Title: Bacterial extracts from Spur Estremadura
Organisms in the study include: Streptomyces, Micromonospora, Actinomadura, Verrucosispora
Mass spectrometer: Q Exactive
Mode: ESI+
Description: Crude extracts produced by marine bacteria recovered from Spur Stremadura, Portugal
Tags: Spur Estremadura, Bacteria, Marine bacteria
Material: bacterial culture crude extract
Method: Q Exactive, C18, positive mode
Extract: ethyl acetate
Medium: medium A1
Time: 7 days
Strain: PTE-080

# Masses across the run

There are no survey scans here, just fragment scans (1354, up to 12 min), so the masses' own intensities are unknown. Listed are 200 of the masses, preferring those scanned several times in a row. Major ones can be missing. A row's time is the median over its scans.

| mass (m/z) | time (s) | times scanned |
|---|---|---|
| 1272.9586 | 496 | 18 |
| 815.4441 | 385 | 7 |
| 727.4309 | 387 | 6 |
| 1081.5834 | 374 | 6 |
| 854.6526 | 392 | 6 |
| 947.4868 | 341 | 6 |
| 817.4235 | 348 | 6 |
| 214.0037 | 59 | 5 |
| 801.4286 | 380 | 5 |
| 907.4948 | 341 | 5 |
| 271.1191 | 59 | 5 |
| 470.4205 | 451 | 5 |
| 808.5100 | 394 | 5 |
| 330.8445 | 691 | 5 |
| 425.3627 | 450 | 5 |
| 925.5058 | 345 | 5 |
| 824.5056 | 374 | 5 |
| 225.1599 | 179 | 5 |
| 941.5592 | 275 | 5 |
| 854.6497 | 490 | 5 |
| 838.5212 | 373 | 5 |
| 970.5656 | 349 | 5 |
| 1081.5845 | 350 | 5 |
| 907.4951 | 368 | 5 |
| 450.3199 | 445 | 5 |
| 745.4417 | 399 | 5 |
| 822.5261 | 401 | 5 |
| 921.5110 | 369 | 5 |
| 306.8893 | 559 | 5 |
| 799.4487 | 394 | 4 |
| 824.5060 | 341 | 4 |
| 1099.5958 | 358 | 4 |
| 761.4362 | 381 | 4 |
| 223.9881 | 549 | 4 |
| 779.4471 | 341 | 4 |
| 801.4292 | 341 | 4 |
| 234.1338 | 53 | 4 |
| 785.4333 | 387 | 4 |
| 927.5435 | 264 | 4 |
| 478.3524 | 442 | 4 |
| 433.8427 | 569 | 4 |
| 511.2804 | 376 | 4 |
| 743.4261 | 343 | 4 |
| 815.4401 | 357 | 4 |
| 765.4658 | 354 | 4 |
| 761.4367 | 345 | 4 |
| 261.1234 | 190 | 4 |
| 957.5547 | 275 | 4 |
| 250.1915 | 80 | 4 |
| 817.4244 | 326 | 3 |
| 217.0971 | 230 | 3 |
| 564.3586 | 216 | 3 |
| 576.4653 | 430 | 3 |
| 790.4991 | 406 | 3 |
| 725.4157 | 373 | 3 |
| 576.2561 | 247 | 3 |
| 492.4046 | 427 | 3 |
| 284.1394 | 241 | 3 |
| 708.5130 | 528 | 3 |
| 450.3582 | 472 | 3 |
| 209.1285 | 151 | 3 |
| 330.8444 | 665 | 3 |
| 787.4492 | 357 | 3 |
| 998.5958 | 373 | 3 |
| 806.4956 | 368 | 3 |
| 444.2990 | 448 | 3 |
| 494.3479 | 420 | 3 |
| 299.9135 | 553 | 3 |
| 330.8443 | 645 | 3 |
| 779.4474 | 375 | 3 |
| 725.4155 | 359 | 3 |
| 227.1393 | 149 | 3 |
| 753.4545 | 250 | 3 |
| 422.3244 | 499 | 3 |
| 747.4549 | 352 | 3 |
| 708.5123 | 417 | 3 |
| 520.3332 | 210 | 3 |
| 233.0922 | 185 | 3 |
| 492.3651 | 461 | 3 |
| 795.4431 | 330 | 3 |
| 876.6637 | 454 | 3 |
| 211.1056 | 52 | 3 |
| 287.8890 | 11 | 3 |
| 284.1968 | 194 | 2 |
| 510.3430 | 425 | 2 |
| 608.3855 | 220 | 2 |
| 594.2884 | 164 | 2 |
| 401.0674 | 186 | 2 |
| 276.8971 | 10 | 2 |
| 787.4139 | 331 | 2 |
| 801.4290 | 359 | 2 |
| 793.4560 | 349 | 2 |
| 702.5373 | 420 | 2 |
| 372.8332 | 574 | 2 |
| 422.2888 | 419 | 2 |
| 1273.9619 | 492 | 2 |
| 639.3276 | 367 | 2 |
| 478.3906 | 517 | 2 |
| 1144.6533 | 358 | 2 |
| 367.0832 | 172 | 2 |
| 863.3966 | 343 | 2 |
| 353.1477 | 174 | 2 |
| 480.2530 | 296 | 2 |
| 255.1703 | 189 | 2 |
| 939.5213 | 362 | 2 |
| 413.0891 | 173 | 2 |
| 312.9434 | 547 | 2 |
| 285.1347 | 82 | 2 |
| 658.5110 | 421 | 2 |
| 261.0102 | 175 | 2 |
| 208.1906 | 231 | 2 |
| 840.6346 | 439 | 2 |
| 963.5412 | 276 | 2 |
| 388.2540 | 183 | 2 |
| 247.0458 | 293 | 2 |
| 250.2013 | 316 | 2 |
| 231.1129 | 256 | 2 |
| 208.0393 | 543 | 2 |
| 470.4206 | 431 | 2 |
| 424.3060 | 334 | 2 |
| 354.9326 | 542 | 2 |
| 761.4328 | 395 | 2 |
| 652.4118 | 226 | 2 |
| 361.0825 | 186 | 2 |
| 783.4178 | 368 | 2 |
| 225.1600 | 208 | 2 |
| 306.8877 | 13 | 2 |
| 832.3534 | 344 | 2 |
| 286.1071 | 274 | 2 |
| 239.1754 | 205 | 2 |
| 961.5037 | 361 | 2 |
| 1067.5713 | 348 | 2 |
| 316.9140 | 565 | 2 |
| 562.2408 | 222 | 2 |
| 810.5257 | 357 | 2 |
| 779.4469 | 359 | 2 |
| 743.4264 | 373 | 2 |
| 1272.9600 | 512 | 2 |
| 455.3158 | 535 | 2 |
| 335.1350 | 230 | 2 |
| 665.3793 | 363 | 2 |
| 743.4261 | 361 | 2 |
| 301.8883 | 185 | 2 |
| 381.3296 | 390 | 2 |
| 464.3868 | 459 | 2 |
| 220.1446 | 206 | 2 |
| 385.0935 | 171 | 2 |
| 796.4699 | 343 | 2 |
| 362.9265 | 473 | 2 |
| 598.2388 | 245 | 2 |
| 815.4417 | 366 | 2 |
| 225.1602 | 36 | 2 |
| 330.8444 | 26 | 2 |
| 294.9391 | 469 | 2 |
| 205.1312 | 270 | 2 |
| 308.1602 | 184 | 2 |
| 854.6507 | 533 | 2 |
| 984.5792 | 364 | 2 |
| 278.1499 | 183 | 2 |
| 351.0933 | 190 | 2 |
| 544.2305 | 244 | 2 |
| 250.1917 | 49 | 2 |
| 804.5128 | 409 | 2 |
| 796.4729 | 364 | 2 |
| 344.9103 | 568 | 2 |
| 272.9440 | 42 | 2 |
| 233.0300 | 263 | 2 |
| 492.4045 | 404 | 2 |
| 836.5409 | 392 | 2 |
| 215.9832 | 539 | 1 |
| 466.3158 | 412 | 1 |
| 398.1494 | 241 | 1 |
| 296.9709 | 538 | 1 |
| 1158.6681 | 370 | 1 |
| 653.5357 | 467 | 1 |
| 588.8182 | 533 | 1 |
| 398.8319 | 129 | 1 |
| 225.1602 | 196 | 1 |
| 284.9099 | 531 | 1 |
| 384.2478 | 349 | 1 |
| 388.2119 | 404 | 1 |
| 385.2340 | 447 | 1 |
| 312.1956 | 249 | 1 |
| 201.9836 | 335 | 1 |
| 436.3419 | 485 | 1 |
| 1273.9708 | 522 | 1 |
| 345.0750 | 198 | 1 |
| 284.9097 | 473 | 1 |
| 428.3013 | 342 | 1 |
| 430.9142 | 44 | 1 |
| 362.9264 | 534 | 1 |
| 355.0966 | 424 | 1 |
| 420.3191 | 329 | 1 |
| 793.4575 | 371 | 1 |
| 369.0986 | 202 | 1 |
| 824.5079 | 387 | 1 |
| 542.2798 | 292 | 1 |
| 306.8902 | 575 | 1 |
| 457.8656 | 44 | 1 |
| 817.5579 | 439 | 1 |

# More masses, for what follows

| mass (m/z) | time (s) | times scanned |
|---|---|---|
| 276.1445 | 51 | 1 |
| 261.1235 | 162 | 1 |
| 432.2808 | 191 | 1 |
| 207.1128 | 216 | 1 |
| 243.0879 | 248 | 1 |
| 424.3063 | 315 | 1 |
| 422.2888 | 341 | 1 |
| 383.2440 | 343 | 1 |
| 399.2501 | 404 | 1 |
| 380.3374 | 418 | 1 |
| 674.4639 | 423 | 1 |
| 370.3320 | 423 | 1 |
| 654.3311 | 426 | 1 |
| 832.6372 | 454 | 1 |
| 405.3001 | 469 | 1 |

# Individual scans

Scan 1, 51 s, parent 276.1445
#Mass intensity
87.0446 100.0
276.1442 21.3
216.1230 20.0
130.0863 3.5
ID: [M+H]+ of C12H21NO6, probably 2-[bis(2-acetyloxyethyl)amino]ethyl acetate, CC(=O)OCCN(CCOC(C)=O)CCOC(C)=O. Estimated probability 0.76. Class: Carboxylic acids and derivatives.
Assigned peaks: 87.0446: C4H7O2+ (piece *CCOC(C)=O); 216.1230: C10H18NO4+ (piece *CCN(CCOC(C)=O)CCOC(C)=O); 276.1442: precursor
Possible structures for C12H21NO6 [M+H]+ (probability): 2-[bis(2-acetyloxyethyl)amino]ethyl acetate, CC(=O)OCCN(CCOC(C)=O)CCOC(C)=O (76%); not listed (24%)

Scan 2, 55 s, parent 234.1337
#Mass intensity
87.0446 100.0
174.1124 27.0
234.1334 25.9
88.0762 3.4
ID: Tentatively 2-[2-acetyloxyethyl(2-hydroxyethyl)amino]ethyl acetate, CC(=O)OCCN(CCO)CCOC(C)=O (C10H19NO5, [M+H]+). Estimated probability 0.64.
Assigned peaks: 87.0446: C4H7O2+; 174.1124: C8H16NO3+ (C2H4O2 lost); 234.1334: precursor
Possible structures for C10H19NO5 [M+H]+ (probability): 2-[2-acetyloxyethyl(2-hydroxyethyl)amino]ethyl acetate, CC(=O)OCCN(CCO)CCOC(C)=O (64%); not listed (36%)

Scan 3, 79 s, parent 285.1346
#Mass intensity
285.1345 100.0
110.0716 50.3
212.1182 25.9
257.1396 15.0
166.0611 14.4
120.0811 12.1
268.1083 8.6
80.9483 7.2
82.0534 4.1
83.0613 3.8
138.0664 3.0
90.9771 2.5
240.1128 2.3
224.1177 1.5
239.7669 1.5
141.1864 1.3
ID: Likely CYCLO(-HIS-PHE), O=C1NC(Cc2cnc[nH]2)C(=O)NC1Cc1ccccc1 or a close isomer (C15H16N4O2, [M+H]+). Estimated probability 0.71.
Assigned peaks: 83.0613: C4H7N2+; 110.0716: C5H8N3+; 120.0811: C8H10N+; 138.0664: C6H8N3O+; 166.0611: C7H8N3O2+; 212.1182: C13H14N3+ (C2H3NO2 lost); 240.1128: C14H14N3O+ (CH3NO lost); 257.1396: C14H17N4O+ (CO lost); 268.1083: C15H14N3O2+ (NH3 lost); 285.1345: precursor

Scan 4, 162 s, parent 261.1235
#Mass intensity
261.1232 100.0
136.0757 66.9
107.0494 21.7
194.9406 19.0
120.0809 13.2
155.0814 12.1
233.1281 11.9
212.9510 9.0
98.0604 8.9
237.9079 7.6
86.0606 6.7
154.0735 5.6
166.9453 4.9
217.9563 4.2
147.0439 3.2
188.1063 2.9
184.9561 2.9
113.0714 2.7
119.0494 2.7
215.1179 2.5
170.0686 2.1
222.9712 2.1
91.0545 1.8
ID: [M+H]+ of C14H16N2O3; a weak lead is cyclo(tyrosyl-prolyl), O=C1NC(Cc2ccc(O)cc2)C(=O)N2CCCC12 or something close to it. Estimated probability 0.64. Class: Carboxylic acids and derivatives.
Assigned peaks: 86.0606: C4H8NO+; 98.0604: C5H8NO+; 107.0494: C7H7O+; 113.0714: C5H9N2O+; 119.0494: C8H7O+; 120.0809: C8H10N+; 136.0757: C8H10NO+; 147.0439: C9H7O2+; 155.0814: C7H11N2O2+; 188.1063: C12H14NO+ (C2H3NO2 lost); 233.1281: C13H17N2O2+ (CO lost); 261.1232: precursor

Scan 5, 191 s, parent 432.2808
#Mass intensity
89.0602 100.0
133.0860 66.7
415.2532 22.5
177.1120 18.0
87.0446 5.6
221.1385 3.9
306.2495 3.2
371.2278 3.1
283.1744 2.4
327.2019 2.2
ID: [M+NH4]+ of C18H38O10, probably Nonaethylene glycol, OCCOCCOCCOCCOCCOCCOCCOCCOCCO. Estimated probability 0.88. Class: Organooxygen compounds.
Assigned peaks: 87.0446: C4H7O2+; 89.0602: C4H9O2+ (piece *CCOCCO); 133.0860: C6H13O3+ (piece *CCOCCOCCO); 177.1120: C8H17O4+ (piece *CCOCCOCCOCCO); 415.2532: C18H39O10+ (NH3 lost)
Possible structures for C18H38O10 [M+NH4]+ (probability): Nonaethylene glycol, OCCOCCOCCOCCOCCOCCOCCOCCOCCO (88%); not listed (12%)

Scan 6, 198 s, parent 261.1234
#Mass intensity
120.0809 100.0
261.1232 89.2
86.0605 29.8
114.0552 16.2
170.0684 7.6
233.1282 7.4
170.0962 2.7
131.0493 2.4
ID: C14H16N2O3, [M+H]+: cyclo(Phe-4-Hyp) or an isomer (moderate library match). O=C1NC(Cc2ccccc2)C(=O)N2CC(O)CC12 The spectrum does not separate it from cyclo(-L-Phe-D-6-Hyp) (O=C1C(Cc2ccccc2)NC(=O)C2(O)CCCN12). Compound class: Carboxylic acids and derivatives.
Assigned peaks: 114.0552: C5H8NO2+; 120.0809: C8H10N+; 131.0493: C9H7O+; 233.1282: C13H17N2O2+ (CO lost); 261.1232: precursor

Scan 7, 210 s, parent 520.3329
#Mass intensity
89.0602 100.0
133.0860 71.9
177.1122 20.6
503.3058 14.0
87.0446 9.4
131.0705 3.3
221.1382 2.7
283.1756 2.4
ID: undecaethylene glycol, C22H46O12, [M+NH4]+, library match (level 2). SMILES OCCOCCOCCOCCOCCOCCOCCOCCOCCOCCOCCO.
Assigned peaks: 87.0446: C4H7O2+; 89.0602: C4H9O2+ (piece *CCOCCO); 131.0705: C6H11O3+; 133.0860: C6H13O3+ (piece *CCOCCOCCO); 177.1122: C8H17O4+ (piece *CCOCCOCCOCCO); 221.1382: C10H21O5+ (piece *CCOCCOCCOCCOCCO); 503.3058: C22H47O12+ (NH3 lost)

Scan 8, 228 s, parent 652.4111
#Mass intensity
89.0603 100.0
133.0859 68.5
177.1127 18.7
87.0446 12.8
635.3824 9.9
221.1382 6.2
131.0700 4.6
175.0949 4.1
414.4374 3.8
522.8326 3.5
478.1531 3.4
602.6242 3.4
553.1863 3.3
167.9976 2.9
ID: Formula C28H58O15, ion [M+NH4]+. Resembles HO-PEG14-OH (OCCOCCOCCOCCOCCOCCOCCOCCOCCOCCOCCOCCOCCOCCO) but not peak for peak; possibly an isomer.
Assigned peaks: 87.0446: C4H7O2+; 89.0603: C4H9O2+; 131.0700: C6H11O3+; 133.0859: C6H13O3+; 177.1127: C8H17O4+; 221.1382: C10H21O5+

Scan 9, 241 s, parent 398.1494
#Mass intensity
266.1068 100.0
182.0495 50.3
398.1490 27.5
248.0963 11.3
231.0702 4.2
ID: [M+H]+ of C16H23N5O5S, probably 2-Methylthioribosyl-trans-zeatin, CSc1nc(NCC=C(C)CO)c2ncn(C3OC(CO)C(O)C3O)c2n1. Estimated probability 0.71.
Assigned peaks: 182.0495: C6H8N5S+; 231.0702: C11H11N4S+; 266.1068: C11H16N5OS+ (piece *n1cnc2c(NCC=C(C)CO)nc(SC)nc21); 398.1490: precursor
Possible structures for C16H23N5O5S [M+H]+ (probability): 2-Methylthioribosyl-trans-zeatin, CSc1nc(NCC=C(C)CO)c2ncn(C3OC(CO)C(O)C3O)c2n1 (71%); not listed (29%)

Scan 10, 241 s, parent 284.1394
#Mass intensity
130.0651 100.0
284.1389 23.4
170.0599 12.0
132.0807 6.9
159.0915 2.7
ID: Neutral formula C16H17N3O2 ([M+H]+); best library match cyclo(L-Trp-L-Pro), SMILES O=C1NC(Cc2c[nH]c3ccccc23)C(=O)N2CCCC12.
Assigned peaks: 130.0651: C9H8N+ indolylmethyl (quinolinium); 132.0807: C9H10N+ (piece *Cc1c[nH]c2ccccc12); 159.0915: C10H11N2+ tryptophan immonium; 170.0599: C11H8NO+; 284.1389: precursor

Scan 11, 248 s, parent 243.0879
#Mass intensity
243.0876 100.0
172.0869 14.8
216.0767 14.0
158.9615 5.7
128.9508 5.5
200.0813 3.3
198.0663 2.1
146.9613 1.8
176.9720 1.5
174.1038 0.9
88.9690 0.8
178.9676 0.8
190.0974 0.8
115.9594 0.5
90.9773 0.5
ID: Likely lumichrome, Cc1cc2nc3[nH]c(=O)[nH]c(=O)c3nc2cc1C or a close isomer (C12H10N4O2, [M+H]+). Estimated probability 0.81. Class: Pteridines and derivatives. This scan alone may not settle the call.
Assigned peaks: 172.0869: C10H10N3+ (C2HNO2 lost); 198.0663: C11H8N3O+ (CH3NO lost); 200.0813: C11H10N3O+ (HNCO lost); 216.0767: C11H10N3O2+ (HCN lost); 243.0876: precursor
Possible structures for C12H10N4O2 [M+H]+ (probability): lumichrome, Cc1cc2nc3[nH]c(=O)[nH]c(=O)c3nc2cc1C (38%); 7,9-dimethyl-1H-benzo[g]pteridine-2,4-dione, Cc1cc(C)c2nc3[nH]c(=O)[nH]c(=O)c3nc2c1 (3%); not listed (59%)

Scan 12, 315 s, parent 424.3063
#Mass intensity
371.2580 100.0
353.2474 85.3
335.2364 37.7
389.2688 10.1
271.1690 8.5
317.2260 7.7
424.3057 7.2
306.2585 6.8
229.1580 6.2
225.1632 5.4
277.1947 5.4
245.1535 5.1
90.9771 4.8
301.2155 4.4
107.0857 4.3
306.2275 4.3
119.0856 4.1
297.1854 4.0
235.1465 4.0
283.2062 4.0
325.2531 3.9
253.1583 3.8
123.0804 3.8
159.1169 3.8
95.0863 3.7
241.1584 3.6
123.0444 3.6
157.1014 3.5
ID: Likely 3-Dehydrocholic acid, CC(CCC(=O)O)C1CCC2C3C(O)CC4CC(=O)CCC4(C)C3CC(O)C12C or a close isomer (C24H38O5, [M+NH4]+). Estimated probability 0.84. Class: Steroids and steroid derivatives.
Assigned peaks: 107.0857: C8H11+; 119.0856: C9H11+; 225.1632: C17H21+; 229.1580: C16H21O+; 277.1947: C21H25+; 306.2275: C15H32NO5+; 335.2364: C24H31O+; 353.2474: C24H33O2+; 371.2580: C24H35O3+ (2 H2O + NH3 lost); 389.2688: C24H37O4+ (H2O + NH3 lost); 424.3057: precursor
Possible structures for C24H38O5 [M+NH4]+ (probability): 3-Dehydrocholic acid, CC(CCC(=O)O)C1CCC2C3C(O)CC4CC(=O)CCC4(C)C3CC(O)C12C (19%); not listed (81%)

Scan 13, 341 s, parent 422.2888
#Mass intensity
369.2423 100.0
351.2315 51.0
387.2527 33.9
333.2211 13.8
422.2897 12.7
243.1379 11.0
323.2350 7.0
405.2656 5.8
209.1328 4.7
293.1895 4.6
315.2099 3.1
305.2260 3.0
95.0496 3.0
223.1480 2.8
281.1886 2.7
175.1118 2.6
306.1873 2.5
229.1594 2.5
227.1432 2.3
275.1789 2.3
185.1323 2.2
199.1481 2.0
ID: [M+NH4]+ of C24H36O5; a weak lead is 3a-7,12-diketo-cholanic-acid, CC(CCC(=O)O)C1CCC2C3C(=O)CC4CC(O)CCC4(C)C3CC(=O)C12C or something close to it. Estimated probability 0.69. Class: Steroids and steroid derivatives.
Assigned peaks: 209.1328: C16H17+; 293.1895: C21H25O+; 333.2211: C24H29O+; 351.2315: C24H31O2+; 369.2423: C24H33O3+ (2 H2O + NH3 lost); 387.2527: C24H35O4+ (H2O + NH3 lost); 405.2656: C24H37O5+ (NH3 lost); 422.2897: precursor
Possible structures for C24H36O5 [M+NH4]+ (probability): 3a-7,12-diketo-cholanic-acid, CC(CCC(=O)O)C1CCC2C3C(=O)CC4CC(O)CCC4(C)C3CC(=O)C12C (46%); not listed (54%)

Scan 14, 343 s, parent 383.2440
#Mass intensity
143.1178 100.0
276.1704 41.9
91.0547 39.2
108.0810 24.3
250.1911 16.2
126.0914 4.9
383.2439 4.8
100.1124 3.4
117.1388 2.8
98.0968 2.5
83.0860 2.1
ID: [M+H]+ of C22H30N4O2, probably 1-benzyl-3-[6-(benzylcarbamoylamino)hexyl]urea, O=C(NCCCCCCNC(=O)NCc1ccccc1)NCc1ccccc1. Estimated probability 0.74. Class: Benzene and substituted derivatives.
Assigned peaks: 91.0547: C7H7+ benzyl/tropylium; 108.0810: C7H10N+ (piece *NCc1ccccc1); 126.0914: C7H12NO+; 143.1178: C7H15N2O+; 250.1911: C14H24N3O+ (piece *NCCCCCCNC(=O)NCc1ccccc1); 276.1704: C15H22N3O2+ (piece *C(=O)NCCCCCCNC(=O)NCc1ccccc1); 383.2439: precursor
Possible structures for C22H30N4O2 [M+H]+ (probability): 1-benzyl-3-[6-(benzylcarbamoylamino)hexyl]urea, O=C(NCCCCCCNC(=O)NCc1ccccc1)NCc1ccccc1 (74%); not listed (26%)

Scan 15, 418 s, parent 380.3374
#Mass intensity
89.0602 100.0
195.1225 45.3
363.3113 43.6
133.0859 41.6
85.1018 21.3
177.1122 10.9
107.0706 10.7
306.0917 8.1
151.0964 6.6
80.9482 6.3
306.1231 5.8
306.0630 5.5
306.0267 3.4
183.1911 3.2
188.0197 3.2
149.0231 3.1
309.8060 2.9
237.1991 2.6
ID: Likely 3,6,9,12-Tetraoxatetracosan-1-ol, CCCCCCCCCCCCOCCOCCOCCOCCO or a close isomer (C20H42O5, [M+NH4]+). Estimated probability 0.72. Class: Organooxygen compounds.
Assigned peaks: 85.1018: C6H13+; 107.0706: C4H11O3+; 151.0964: C6H15O4+; 195.1225: C8H19O5+; 363.3113: C20H43O5+ (NH3 lost)

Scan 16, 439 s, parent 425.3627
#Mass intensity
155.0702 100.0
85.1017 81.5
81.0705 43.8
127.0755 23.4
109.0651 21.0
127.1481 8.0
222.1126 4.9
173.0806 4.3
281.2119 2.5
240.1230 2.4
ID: [M+H]+ of C26H48O4, probably DINCH, CC(C)CCCCCCOC(=O)C1CCCCC1C(=O)OCCCCCCC(C)C. Estimated probability 0.82. Class: Fatty Acyls.
Assigned peaks: 81.0705: C6H9+; 85.1017: C6H13+ (piece *CCCC(C)C); 109.0651: C7H9O+; 127.0755: C7H11O2+; 127.1481: C9H19+ (piece *CCCCCCC(C)C); 155.0702: C8H11O3+; 173.0806: C8H13O4+
Possible structures for C26H48O4 [M+H]+ (probability): DINCH, CC(C)CCCCCCOC(=O)C1CCCCC1C(=O)OCCCCCCC(C)C (82%); dinonyl cyclohexane-1,2-dicarboxylate, CCCCCCCCCOC(=O)C1CCCCC1C(=O)OCCCCCCCCC (4%); not listed (14%)

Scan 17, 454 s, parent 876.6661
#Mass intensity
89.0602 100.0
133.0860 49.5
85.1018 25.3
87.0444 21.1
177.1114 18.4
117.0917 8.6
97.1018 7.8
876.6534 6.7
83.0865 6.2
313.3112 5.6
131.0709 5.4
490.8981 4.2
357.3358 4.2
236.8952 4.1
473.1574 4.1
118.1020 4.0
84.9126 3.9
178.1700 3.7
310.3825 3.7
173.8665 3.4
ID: [M+NH4]+ of C44H90O15; a weak lead is CCCCCCCCCCCCCCCCOCCOCCOCCOCCOCCOCCOCCOCCOCCOCCOCCOCCOCCOCCO or something close to it. Estimated probability 0.52. Class: Organooxygen compounds.
Assigned peaks: 83.0865: C6H11+; 85.1018: C6H13+; 87.0444: C4H7O2+; 89.0602: C4H9O2+; 97.1018: C7H13+; 117.0917: C6H13O2+; 131.0709: C6H11O3+; 133.0860: C6H13O3+; 177.1114: C8H17O4+; 313.3112: C20H41O2+; 357.3358: C22H45O3+; 876.6534: precursor
Possible structures for C44H90O15 [M+NH4]+ (probability): CCCCCCCCCCCCCCCCOCCOCCOCCOCCOCCOCCOCCOCCOCCOCCOCCOCCOCCOCCO (43%); not listed (57%)

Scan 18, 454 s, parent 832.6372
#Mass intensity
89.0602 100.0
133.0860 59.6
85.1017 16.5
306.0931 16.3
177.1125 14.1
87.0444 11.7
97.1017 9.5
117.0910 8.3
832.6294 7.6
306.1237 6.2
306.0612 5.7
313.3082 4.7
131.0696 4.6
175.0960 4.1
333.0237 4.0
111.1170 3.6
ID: [M+NH4]+ of C42H86O14; a weak lead is CCCCCCCCCCCCCCCCOCCOCCOCCOCCOCCOCCOCCOCCOCCOCCOCCOCCOCCO or something close to it. Estimated probability 0.51. Class: Organooxygen compounds.
Assigned peaks: 85.1017: C6H13+; 87.0444: C4H7O2+; 89.0602: C4H9O2+; 97.1017: C7H13+; 117.0910: C6H13O2+; 131.0696: C6H11O3+; 133.0860: C6H13O3+; 175.0960: C8H15O4+; 177.1125: C8H17O4+; 832.6294: precursor

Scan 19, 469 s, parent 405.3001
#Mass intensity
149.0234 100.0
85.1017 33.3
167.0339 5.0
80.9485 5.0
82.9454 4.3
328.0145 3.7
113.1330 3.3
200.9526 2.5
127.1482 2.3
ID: [M+H]+ of C25H40O4; a weak lead is 2-O-(6-methylheptyl) 1-O-nonyl benzene-1,2-dicarboxylate, CCCCCCCCCOC(=O)c1ccccc1C(=O)OCCCCCC(C)C or something close to it. Estimated probability 0.52. Class: Benzene and substituted derivatives.
Assigned peaks: 85.1017: C6H13+; 149.0234: C8H5O3+; 167.0339: C8H7O4+

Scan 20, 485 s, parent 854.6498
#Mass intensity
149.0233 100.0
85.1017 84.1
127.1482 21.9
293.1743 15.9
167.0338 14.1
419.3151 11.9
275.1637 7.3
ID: [2M+NH4]+ of C26H42O4; a weak lead is Diisononyl phthalate, CC(C)CCCCCCOC(=O)c1ccccc1C(=O)OCCCCCCC(C)C or something close to it. Estimated probability 0.68. Class: Benzene and substituted derivatives. This ion alone may not settle the call.
Assigned peaks: 85.1017: C6H13+; 127.1482: C9H19+; 149.0233: C8H5O3+; 167.0338: C8H7O4+; 275.1637: C17H23O3+; 293.1743: C17H25O4+; 419.3151: C26H43O4+

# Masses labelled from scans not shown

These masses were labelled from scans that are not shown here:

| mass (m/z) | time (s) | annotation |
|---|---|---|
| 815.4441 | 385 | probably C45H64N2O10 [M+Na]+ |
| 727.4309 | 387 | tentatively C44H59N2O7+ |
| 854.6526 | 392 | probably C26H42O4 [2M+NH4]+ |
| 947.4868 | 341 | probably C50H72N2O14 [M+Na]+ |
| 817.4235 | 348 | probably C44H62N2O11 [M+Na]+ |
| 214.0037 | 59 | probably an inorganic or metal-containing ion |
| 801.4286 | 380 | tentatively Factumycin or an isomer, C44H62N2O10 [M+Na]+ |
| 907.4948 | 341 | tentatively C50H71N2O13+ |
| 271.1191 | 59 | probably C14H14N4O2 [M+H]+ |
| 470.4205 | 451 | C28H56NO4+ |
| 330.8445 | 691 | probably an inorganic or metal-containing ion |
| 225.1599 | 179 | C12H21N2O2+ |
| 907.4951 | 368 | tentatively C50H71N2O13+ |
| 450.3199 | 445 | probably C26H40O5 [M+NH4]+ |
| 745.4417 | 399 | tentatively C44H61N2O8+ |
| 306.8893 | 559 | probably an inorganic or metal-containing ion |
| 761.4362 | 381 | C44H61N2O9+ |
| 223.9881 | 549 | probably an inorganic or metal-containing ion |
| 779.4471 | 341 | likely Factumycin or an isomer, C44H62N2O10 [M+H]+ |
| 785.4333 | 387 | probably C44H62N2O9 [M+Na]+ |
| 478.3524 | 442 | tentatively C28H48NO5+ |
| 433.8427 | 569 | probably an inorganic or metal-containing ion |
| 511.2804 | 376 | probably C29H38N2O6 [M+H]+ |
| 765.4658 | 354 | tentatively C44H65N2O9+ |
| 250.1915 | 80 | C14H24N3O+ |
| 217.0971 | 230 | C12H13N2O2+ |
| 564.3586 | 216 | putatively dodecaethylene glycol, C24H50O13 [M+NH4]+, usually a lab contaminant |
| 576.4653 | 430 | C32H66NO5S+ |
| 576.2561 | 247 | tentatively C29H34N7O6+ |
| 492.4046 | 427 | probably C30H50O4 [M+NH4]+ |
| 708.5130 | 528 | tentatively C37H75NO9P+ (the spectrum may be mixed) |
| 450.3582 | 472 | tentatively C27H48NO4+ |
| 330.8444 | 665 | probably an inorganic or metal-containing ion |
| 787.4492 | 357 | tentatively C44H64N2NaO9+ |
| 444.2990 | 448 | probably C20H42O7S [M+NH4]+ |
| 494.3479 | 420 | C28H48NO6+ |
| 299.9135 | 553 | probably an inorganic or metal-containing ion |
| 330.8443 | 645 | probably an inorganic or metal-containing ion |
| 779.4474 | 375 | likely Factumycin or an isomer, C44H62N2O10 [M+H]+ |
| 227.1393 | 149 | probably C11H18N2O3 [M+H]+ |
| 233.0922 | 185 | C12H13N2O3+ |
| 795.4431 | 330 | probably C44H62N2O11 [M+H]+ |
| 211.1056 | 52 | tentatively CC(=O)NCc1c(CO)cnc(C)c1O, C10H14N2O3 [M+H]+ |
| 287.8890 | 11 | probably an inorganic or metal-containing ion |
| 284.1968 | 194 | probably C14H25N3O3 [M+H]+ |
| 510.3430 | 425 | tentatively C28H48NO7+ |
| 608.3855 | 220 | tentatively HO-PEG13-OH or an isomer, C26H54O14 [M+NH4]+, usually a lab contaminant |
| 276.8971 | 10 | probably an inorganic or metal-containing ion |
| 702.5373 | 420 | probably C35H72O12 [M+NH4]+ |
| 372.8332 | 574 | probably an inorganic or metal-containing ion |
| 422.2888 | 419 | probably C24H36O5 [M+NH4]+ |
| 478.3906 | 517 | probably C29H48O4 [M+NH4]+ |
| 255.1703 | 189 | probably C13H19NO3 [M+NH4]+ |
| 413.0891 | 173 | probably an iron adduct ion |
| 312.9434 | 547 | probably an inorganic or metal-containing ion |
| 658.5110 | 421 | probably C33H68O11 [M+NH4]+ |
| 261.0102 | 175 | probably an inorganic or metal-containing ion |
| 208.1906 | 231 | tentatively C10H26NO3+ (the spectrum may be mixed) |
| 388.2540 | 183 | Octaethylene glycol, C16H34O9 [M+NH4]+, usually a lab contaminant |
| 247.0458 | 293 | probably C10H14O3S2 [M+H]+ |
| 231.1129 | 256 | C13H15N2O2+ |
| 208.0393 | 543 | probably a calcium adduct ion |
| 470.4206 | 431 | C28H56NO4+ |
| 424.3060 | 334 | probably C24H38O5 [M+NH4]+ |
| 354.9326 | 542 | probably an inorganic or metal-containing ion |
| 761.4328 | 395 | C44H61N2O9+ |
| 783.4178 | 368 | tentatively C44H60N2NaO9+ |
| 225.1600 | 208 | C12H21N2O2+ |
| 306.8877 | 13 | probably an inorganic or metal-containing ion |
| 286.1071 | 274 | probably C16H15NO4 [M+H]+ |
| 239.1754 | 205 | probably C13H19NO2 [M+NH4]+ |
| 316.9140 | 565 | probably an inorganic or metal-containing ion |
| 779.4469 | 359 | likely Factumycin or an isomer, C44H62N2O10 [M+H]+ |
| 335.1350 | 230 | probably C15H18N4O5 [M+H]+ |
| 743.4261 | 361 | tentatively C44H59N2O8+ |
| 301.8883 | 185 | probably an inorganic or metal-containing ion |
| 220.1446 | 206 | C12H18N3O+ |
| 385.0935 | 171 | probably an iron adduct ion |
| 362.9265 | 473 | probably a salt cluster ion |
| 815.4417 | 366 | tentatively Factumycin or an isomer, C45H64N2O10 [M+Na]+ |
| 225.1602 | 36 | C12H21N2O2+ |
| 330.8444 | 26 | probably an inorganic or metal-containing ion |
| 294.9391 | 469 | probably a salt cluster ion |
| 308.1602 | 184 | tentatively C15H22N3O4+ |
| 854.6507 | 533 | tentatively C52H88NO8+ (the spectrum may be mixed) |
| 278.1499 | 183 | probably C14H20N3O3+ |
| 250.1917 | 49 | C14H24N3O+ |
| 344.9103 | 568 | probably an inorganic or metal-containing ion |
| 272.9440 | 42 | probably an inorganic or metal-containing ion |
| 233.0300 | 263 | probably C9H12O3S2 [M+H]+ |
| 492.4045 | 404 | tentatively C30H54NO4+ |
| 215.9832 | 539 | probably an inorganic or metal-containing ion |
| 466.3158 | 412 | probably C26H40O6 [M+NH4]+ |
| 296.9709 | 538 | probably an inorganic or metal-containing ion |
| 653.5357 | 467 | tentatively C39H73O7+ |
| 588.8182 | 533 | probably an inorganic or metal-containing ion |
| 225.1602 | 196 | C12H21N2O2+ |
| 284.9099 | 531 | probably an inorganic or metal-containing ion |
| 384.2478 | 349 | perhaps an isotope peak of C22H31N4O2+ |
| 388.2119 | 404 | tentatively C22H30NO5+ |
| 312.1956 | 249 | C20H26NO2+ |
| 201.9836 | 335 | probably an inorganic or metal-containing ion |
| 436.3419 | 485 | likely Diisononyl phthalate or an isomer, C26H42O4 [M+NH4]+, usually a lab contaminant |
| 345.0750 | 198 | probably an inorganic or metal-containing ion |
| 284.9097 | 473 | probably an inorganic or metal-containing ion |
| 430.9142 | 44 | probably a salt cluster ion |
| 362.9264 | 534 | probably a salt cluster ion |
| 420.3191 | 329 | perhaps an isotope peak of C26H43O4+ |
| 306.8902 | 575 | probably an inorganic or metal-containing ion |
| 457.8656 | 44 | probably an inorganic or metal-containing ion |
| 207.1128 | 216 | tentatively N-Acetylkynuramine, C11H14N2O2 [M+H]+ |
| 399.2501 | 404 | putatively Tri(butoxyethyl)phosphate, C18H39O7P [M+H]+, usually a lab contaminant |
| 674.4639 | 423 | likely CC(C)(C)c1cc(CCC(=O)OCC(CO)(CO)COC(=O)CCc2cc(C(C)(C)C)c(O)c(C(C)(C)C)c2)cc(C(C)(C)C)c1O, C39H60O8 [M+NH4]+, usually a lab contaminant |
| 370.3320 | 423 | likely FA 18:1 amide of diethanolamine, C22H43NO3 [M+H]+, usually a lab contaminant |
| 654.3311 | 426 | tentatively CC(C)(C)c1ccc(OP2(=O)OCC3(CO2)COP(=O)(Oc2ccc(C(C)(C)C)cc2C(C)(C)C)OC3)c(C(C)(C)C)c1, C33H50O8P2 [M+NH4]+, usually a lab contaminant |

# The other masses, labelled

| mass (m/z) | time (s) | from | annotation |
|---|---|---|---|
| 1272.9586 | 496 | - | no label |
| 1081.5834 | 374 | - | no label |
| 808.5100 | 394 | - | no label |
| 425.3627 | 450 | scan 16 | likely DINCH, C26H48O4 [M+H]+, usually a lab contaminant |
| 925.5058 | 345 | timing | probably [M+H]+ of the molecule that gives 947.4868 (C50H72N2O14) |
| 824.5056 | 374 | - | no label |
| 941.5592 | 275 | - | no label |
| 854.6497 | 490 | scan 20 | tentatively Diisononyl phthalate or an isomer, C26H42O4 [2M+NH4]+, usually a lab contaminant |
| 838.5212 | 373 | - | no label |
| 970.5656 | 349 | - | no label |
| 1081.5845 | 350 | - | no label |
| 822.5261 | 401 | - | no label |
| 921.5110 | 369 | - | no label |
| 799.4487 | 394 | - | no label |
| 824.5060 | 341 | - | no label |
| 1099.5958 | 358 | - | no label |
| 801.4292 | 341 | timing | probably [M+Na]+ of the molecule that gives 779.4471 (likely Factumycin or an isomer) |
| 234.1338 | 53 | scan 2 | tentatively 2-[2-acetyloxyethyl(2-hydroxyethyl)amino]ethyl acetate, C10H19NO5 [M+H]+ |
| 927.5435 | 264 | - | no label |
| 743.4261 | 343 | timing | probably [M+H-2H2O]+ of the molecule that gives 779.4471 (likely Factumycin or an isomer) |
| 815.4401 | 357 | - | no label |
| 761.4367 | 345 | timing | probably [M+H-H2O]+ of the molecule that gives 779.4471 (likely Factumycin or an isomer) |
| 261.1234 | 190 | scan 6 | tentatively cyclo(Phe-4-Hyp) or an isomer, C14H16N2O3 [M+H]+ |
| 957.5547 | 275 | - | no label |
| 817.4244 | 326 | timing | probably [M+Na]+ of the molecule that gives 795.4431 (C44H62N2O11) |
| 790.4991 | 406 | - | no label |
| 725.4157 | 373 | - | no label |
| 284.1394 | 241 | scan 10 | putatively cyclo(L-Trp-L-Pro), C16H17N3O2 [M+H]+ |
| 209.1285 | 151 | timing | probably [M+H-H2O]+ of the molecule that gives 227.1393 (C11H18N2O3) |
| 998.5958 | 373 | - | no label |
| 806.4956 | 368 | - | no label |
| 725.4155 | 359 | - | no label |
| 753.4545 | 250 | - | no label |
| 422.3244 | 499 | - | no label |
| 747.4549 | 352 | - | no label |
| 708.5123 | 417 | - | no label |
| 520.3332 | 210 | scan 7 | putatively undecaethylene glycol, C22H46O12 [M+NH4]+, usually a lab contaminant |
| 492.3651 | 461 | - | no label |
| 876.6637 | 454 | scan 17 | tentatively CCCCCCCCCCCCCCCCOCCOCCOCCOCCOCCOCCOCCOCCOCCOCCOCCOCCOCCOCCO or an isomer, C44H90O15 [M+NH4]+, usually a lab contaminant |
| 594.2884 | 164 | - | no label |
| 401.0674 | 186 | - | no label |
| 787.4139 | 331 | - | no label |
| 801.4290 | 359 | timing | probably [M+Na]+ of the molecule that gives 779.4469 (likely Factumycin or an isomer) |
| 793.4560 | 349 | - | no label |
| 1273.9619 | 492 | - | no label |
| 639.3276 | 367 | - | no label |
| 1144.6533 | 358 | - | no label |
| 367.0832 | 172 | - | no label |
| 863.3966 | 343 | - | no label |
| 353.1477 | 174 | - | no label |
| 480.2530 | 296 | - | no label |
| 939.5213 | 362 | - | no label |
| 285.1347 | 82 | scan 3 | likely CYCLO(-HIS-PHE) or an isomer, C15H16N4O2 [M+H]+ |
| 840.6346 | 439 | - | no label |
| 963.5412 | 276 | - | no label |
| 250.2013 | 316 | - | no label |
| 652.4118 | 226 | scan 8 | tentatively HO-PEG14-OH or an isomer, C28H58O15 [M+NH4]+, usually a lab contaminant |
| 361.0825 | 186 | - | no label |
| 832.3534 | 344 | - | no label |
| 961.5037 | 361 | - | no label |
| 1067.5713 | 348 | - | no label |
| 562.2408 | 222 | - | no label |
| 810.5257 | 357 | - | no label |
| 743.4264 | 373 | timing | probably [M+H-2H2O]+ of the molecule that gives 779.4474 (likely Factumycin or an isomer) |
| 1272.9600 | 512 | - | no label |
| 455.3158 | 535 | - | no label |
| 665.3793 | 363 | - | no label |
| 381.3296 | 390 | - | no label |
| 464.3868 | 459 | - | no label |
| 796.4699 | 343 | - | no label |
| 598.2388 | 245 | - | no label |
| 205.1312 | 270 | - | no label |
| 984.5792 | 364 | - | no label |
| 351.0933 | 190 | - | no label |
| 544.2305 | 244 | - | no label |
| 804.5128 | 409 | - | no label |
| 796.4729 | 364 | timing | probably [M+NH4]+ of the molecule that gives 779.4469 (likely Factumycin or an isomer) |
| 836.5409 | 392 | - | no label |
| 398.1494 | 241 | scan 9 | likely 2-Methylthioribosyl-trans-zeatin, C16H23N5O5S [M+H]+ |
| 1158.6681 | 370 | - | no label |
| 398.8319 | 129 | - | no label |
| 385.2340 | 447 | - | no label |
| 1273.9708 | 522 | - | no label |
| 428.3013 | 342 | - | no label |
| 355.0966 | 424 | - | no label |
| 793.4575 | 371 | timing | probably [M+H]+ of the molecule that gives 815.4417 (tentatively Factumycin or an isomer) |
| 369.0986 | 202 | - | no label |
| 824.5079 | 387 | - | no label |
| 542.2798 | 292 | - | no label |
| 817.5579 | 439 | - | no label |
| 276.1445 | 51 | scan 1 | likely 2-[bis(2-acetyloxyethyl)amino]ethyl acetate, C12H21NO6 [M+H]+, usually a lab contaminant |
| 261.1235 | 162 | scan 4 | tentatively cyclo(tyrosyl-prolyl) or an isomer, C14H16N2O3 [M+H]+ |
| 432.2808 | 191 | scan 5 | likely Nonaethylene glycol, C18H38O10 [M+NH4]+, usually a lab contaminant |
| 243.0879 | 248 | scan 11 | likely lumichrome or an isomer, C12H10N4O2 [M+H]+ |
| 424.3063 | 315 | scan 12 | likely 3-Dehydrocholic acid or an isomer, C24H38O5 [M+NH4]+ |
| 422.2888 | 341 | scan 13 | tentatively 3a-7,12-diketo-cholanic-acid or an isomer, C24H36O5 [M+NH4]+ |
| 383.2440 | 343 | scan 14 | likely 1-benzyl-3-[6-(benzylcarbamoylamino)hexyl]urea, C22H30N4O2 [M+H]+, usually a lab contaminant |
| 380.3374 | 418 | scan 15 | likely 3,6,9,12-Tetraoxatetracosan-1-ol or an isomer, C20H42O5 [M+NH4]+, usually a lab contaminant |
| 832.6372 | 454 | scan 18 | tentatively CCCCCCCCCCCCCCCCOCCOCCOCCOCCOCCOCCOCCOCCOCCOCCOCCOCCOCCO or an isomer, C42H86O14 [M+NH4]+, usually a lab contaminant |
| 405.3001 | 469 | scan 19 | tentatively 2-O-(6-methylheptyl) 1-O-nonyl benzene-1,2-dicarboxylate or an isomer, C25H40O4 [M+H]+, usually a lab contaminant |

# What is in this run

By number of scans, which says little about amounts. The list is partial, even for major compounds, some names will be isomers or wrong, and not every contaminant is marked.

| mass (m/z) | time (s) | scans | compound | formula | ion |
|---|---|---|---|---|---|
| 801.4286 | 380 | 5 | tentatively Factumycin or an isomer | C44H62N2O10 | [M+Na]+ |
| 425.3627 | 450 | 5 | likely DINCH, usually a lab contaminant | C26H48O4 | [M+H]+ |
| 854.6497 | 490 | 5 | tentatively Diisononyl phthalate or an isomer, usually a lab contaminant | C26H42O4 | [2M+NH4]+ |
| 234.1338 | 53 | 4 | tentatively 2-[2-acetyloxyethyl(2-hydroxyethyl)amino]ethyl acetate | C10H19NO5 | [M+H]+ |
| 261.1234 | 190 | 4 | tentatively cyclo(Phe-4-Hyp) or an isomer | C14H16N2O3 | [M+H]+ |
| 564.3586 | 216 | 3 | putatively dodecaethylene glycol, usually a lab contaminant | C24H50O13 | [M+NH4]+ |
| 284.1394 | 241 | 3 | putatively cyclo(L-Trp-L-Pro) | C16H17N3O2 | [M+H]+ |
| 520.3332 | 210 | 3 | putatively undecaethylene glycol, usually a lab contaminant | C22H46O12 | [M+NH4]+ |
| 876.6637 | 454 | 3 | tentatively CCCCCCCCCCCCCCCCOCCOCCOCCOCCOCCOCCOCCOCCOCCOCCOCCOCCOCCOCCO or an isomer, usually a lab contaminant | C44H90O15 | [M+NH4]+ |
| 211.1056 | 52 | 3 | tentatively CC(=O)NCc1c(CO)cnc(C)c1O | C10H14N2O3 | [M+H]+ |
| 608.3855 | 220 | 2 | tentatively HO-PEG13-OH or an isomer, usually a lab contaminant | C26H54O14 | [M+NH4]+ |
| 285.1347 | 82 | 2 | likely CYCLO(-HIS-PHE) or an isomer | C15H16N4O2 | [M+H]+ |
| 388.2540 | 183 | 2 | Octaethylene glycol, usually a lab contaminant | C16H34O9 | [M+NH4]+ |
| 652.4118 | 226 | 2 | tentatively HO-PEG14-OH or an isomer, usually a lab contaminant | C28H58O15 | [M+NH4]+ |
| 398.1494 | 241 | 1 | likely 2-Methylthioribosyl-trans-zeatin | C16H23N5O5S | [M+H]+ |
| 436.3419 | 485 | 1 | likely Diisononyl phthalate or an isomer, usually a lab contaminant | C26H42O4 | [M+NH4]+ |
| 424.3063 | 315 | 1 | likely 3-Dehydrocholic acid or an isomer | C24H38O5 | [M+NH4]+ |
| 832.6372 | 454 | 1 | tentatively CCCCCCCCCCCCCCCCOCCOCCOCCOCCOCCOCCOCCOCCOCCOCCOCCOCCOCCO or an isomer, usually a lab contaminant | C42H86O14 | [M+NH4]+ |
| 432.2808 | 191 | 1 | likely Nonaethylene glycol, usually a lab contaminant | C18H38O10 | [M+NH4]+ |
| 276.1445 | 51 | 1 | likely 2-[bis(2-acetyloxyethyl)amino]ethyl acetate, usually a lab contaminant | C12H21NO6 | [M+H]+ |
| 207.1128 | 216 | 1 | tentatively N-Acetylkynuramine | C11H14N2O2 | [M+H]+ |
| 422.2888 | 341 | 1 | tentatively 3a-7,12-diketo-cholanic-acid or an isomer | C24H36O5 | [M+NH4]+ |
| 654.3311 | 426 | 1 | tentatively CC(C)(C)c1ccc(OP2(=O)OCC3(CO2)COP(=O)(Oc2ccc(C(C)(C)C)cc2C(C)(C)C)OC3)c(C(C)(C)C)c1, usually a lab contaminant | C33H50O8P2 | [M+NH4]+ |
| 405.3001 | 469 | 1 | tentatively 2-O-(6-methylheptyl) 1-O-nonyl benzene-1,2-dicarboxylate or an isomer, usually a lab contaminant | C25H40O4 | [M+H]+ |
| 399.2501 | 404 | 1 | putatively Tri(butoxyethyl)phosphate, usually a lab contaminant | C18H39O7P | [M+H]+ |
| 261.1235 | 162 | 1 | tentatively cyclo(tyrosyl-prolyl) or an isomer | C14H16N2O3 | [M+H]+ |
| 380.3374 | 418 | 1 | likely 3,6,9,12-Tetraoxatetracosan-1-ol or an isomer, usually a lab contaminant | C20H42O5 | [M+NH4]+ |
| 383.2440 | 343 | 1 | likely 1-benzyl-3-[6-(benzylcarbamoylamino)hexyl]urea, usually a lab contaminant | C22H30N4O2 | [M+H]+ |
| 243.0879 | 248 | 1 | likely lumichrome or an isomer | C12H10N4O2 | [M+H]+ |
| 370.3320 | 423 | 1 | likely FA 18:1 amide of diethanolamine, usually a lab contaminant | C22H43NO3 | [M+H]+ |
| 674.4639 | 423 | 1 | likely CC(C)(C)c1cc(CCC(=O)OCC(CO)(CO)COC(=O)CCc2cc(C(C)(C)C)c(O)c(C(C)(C)C)c2)cc(C(C)(C)C)c1O, usually a lab contaminant | C39H60O8 | [M+NH4]+ |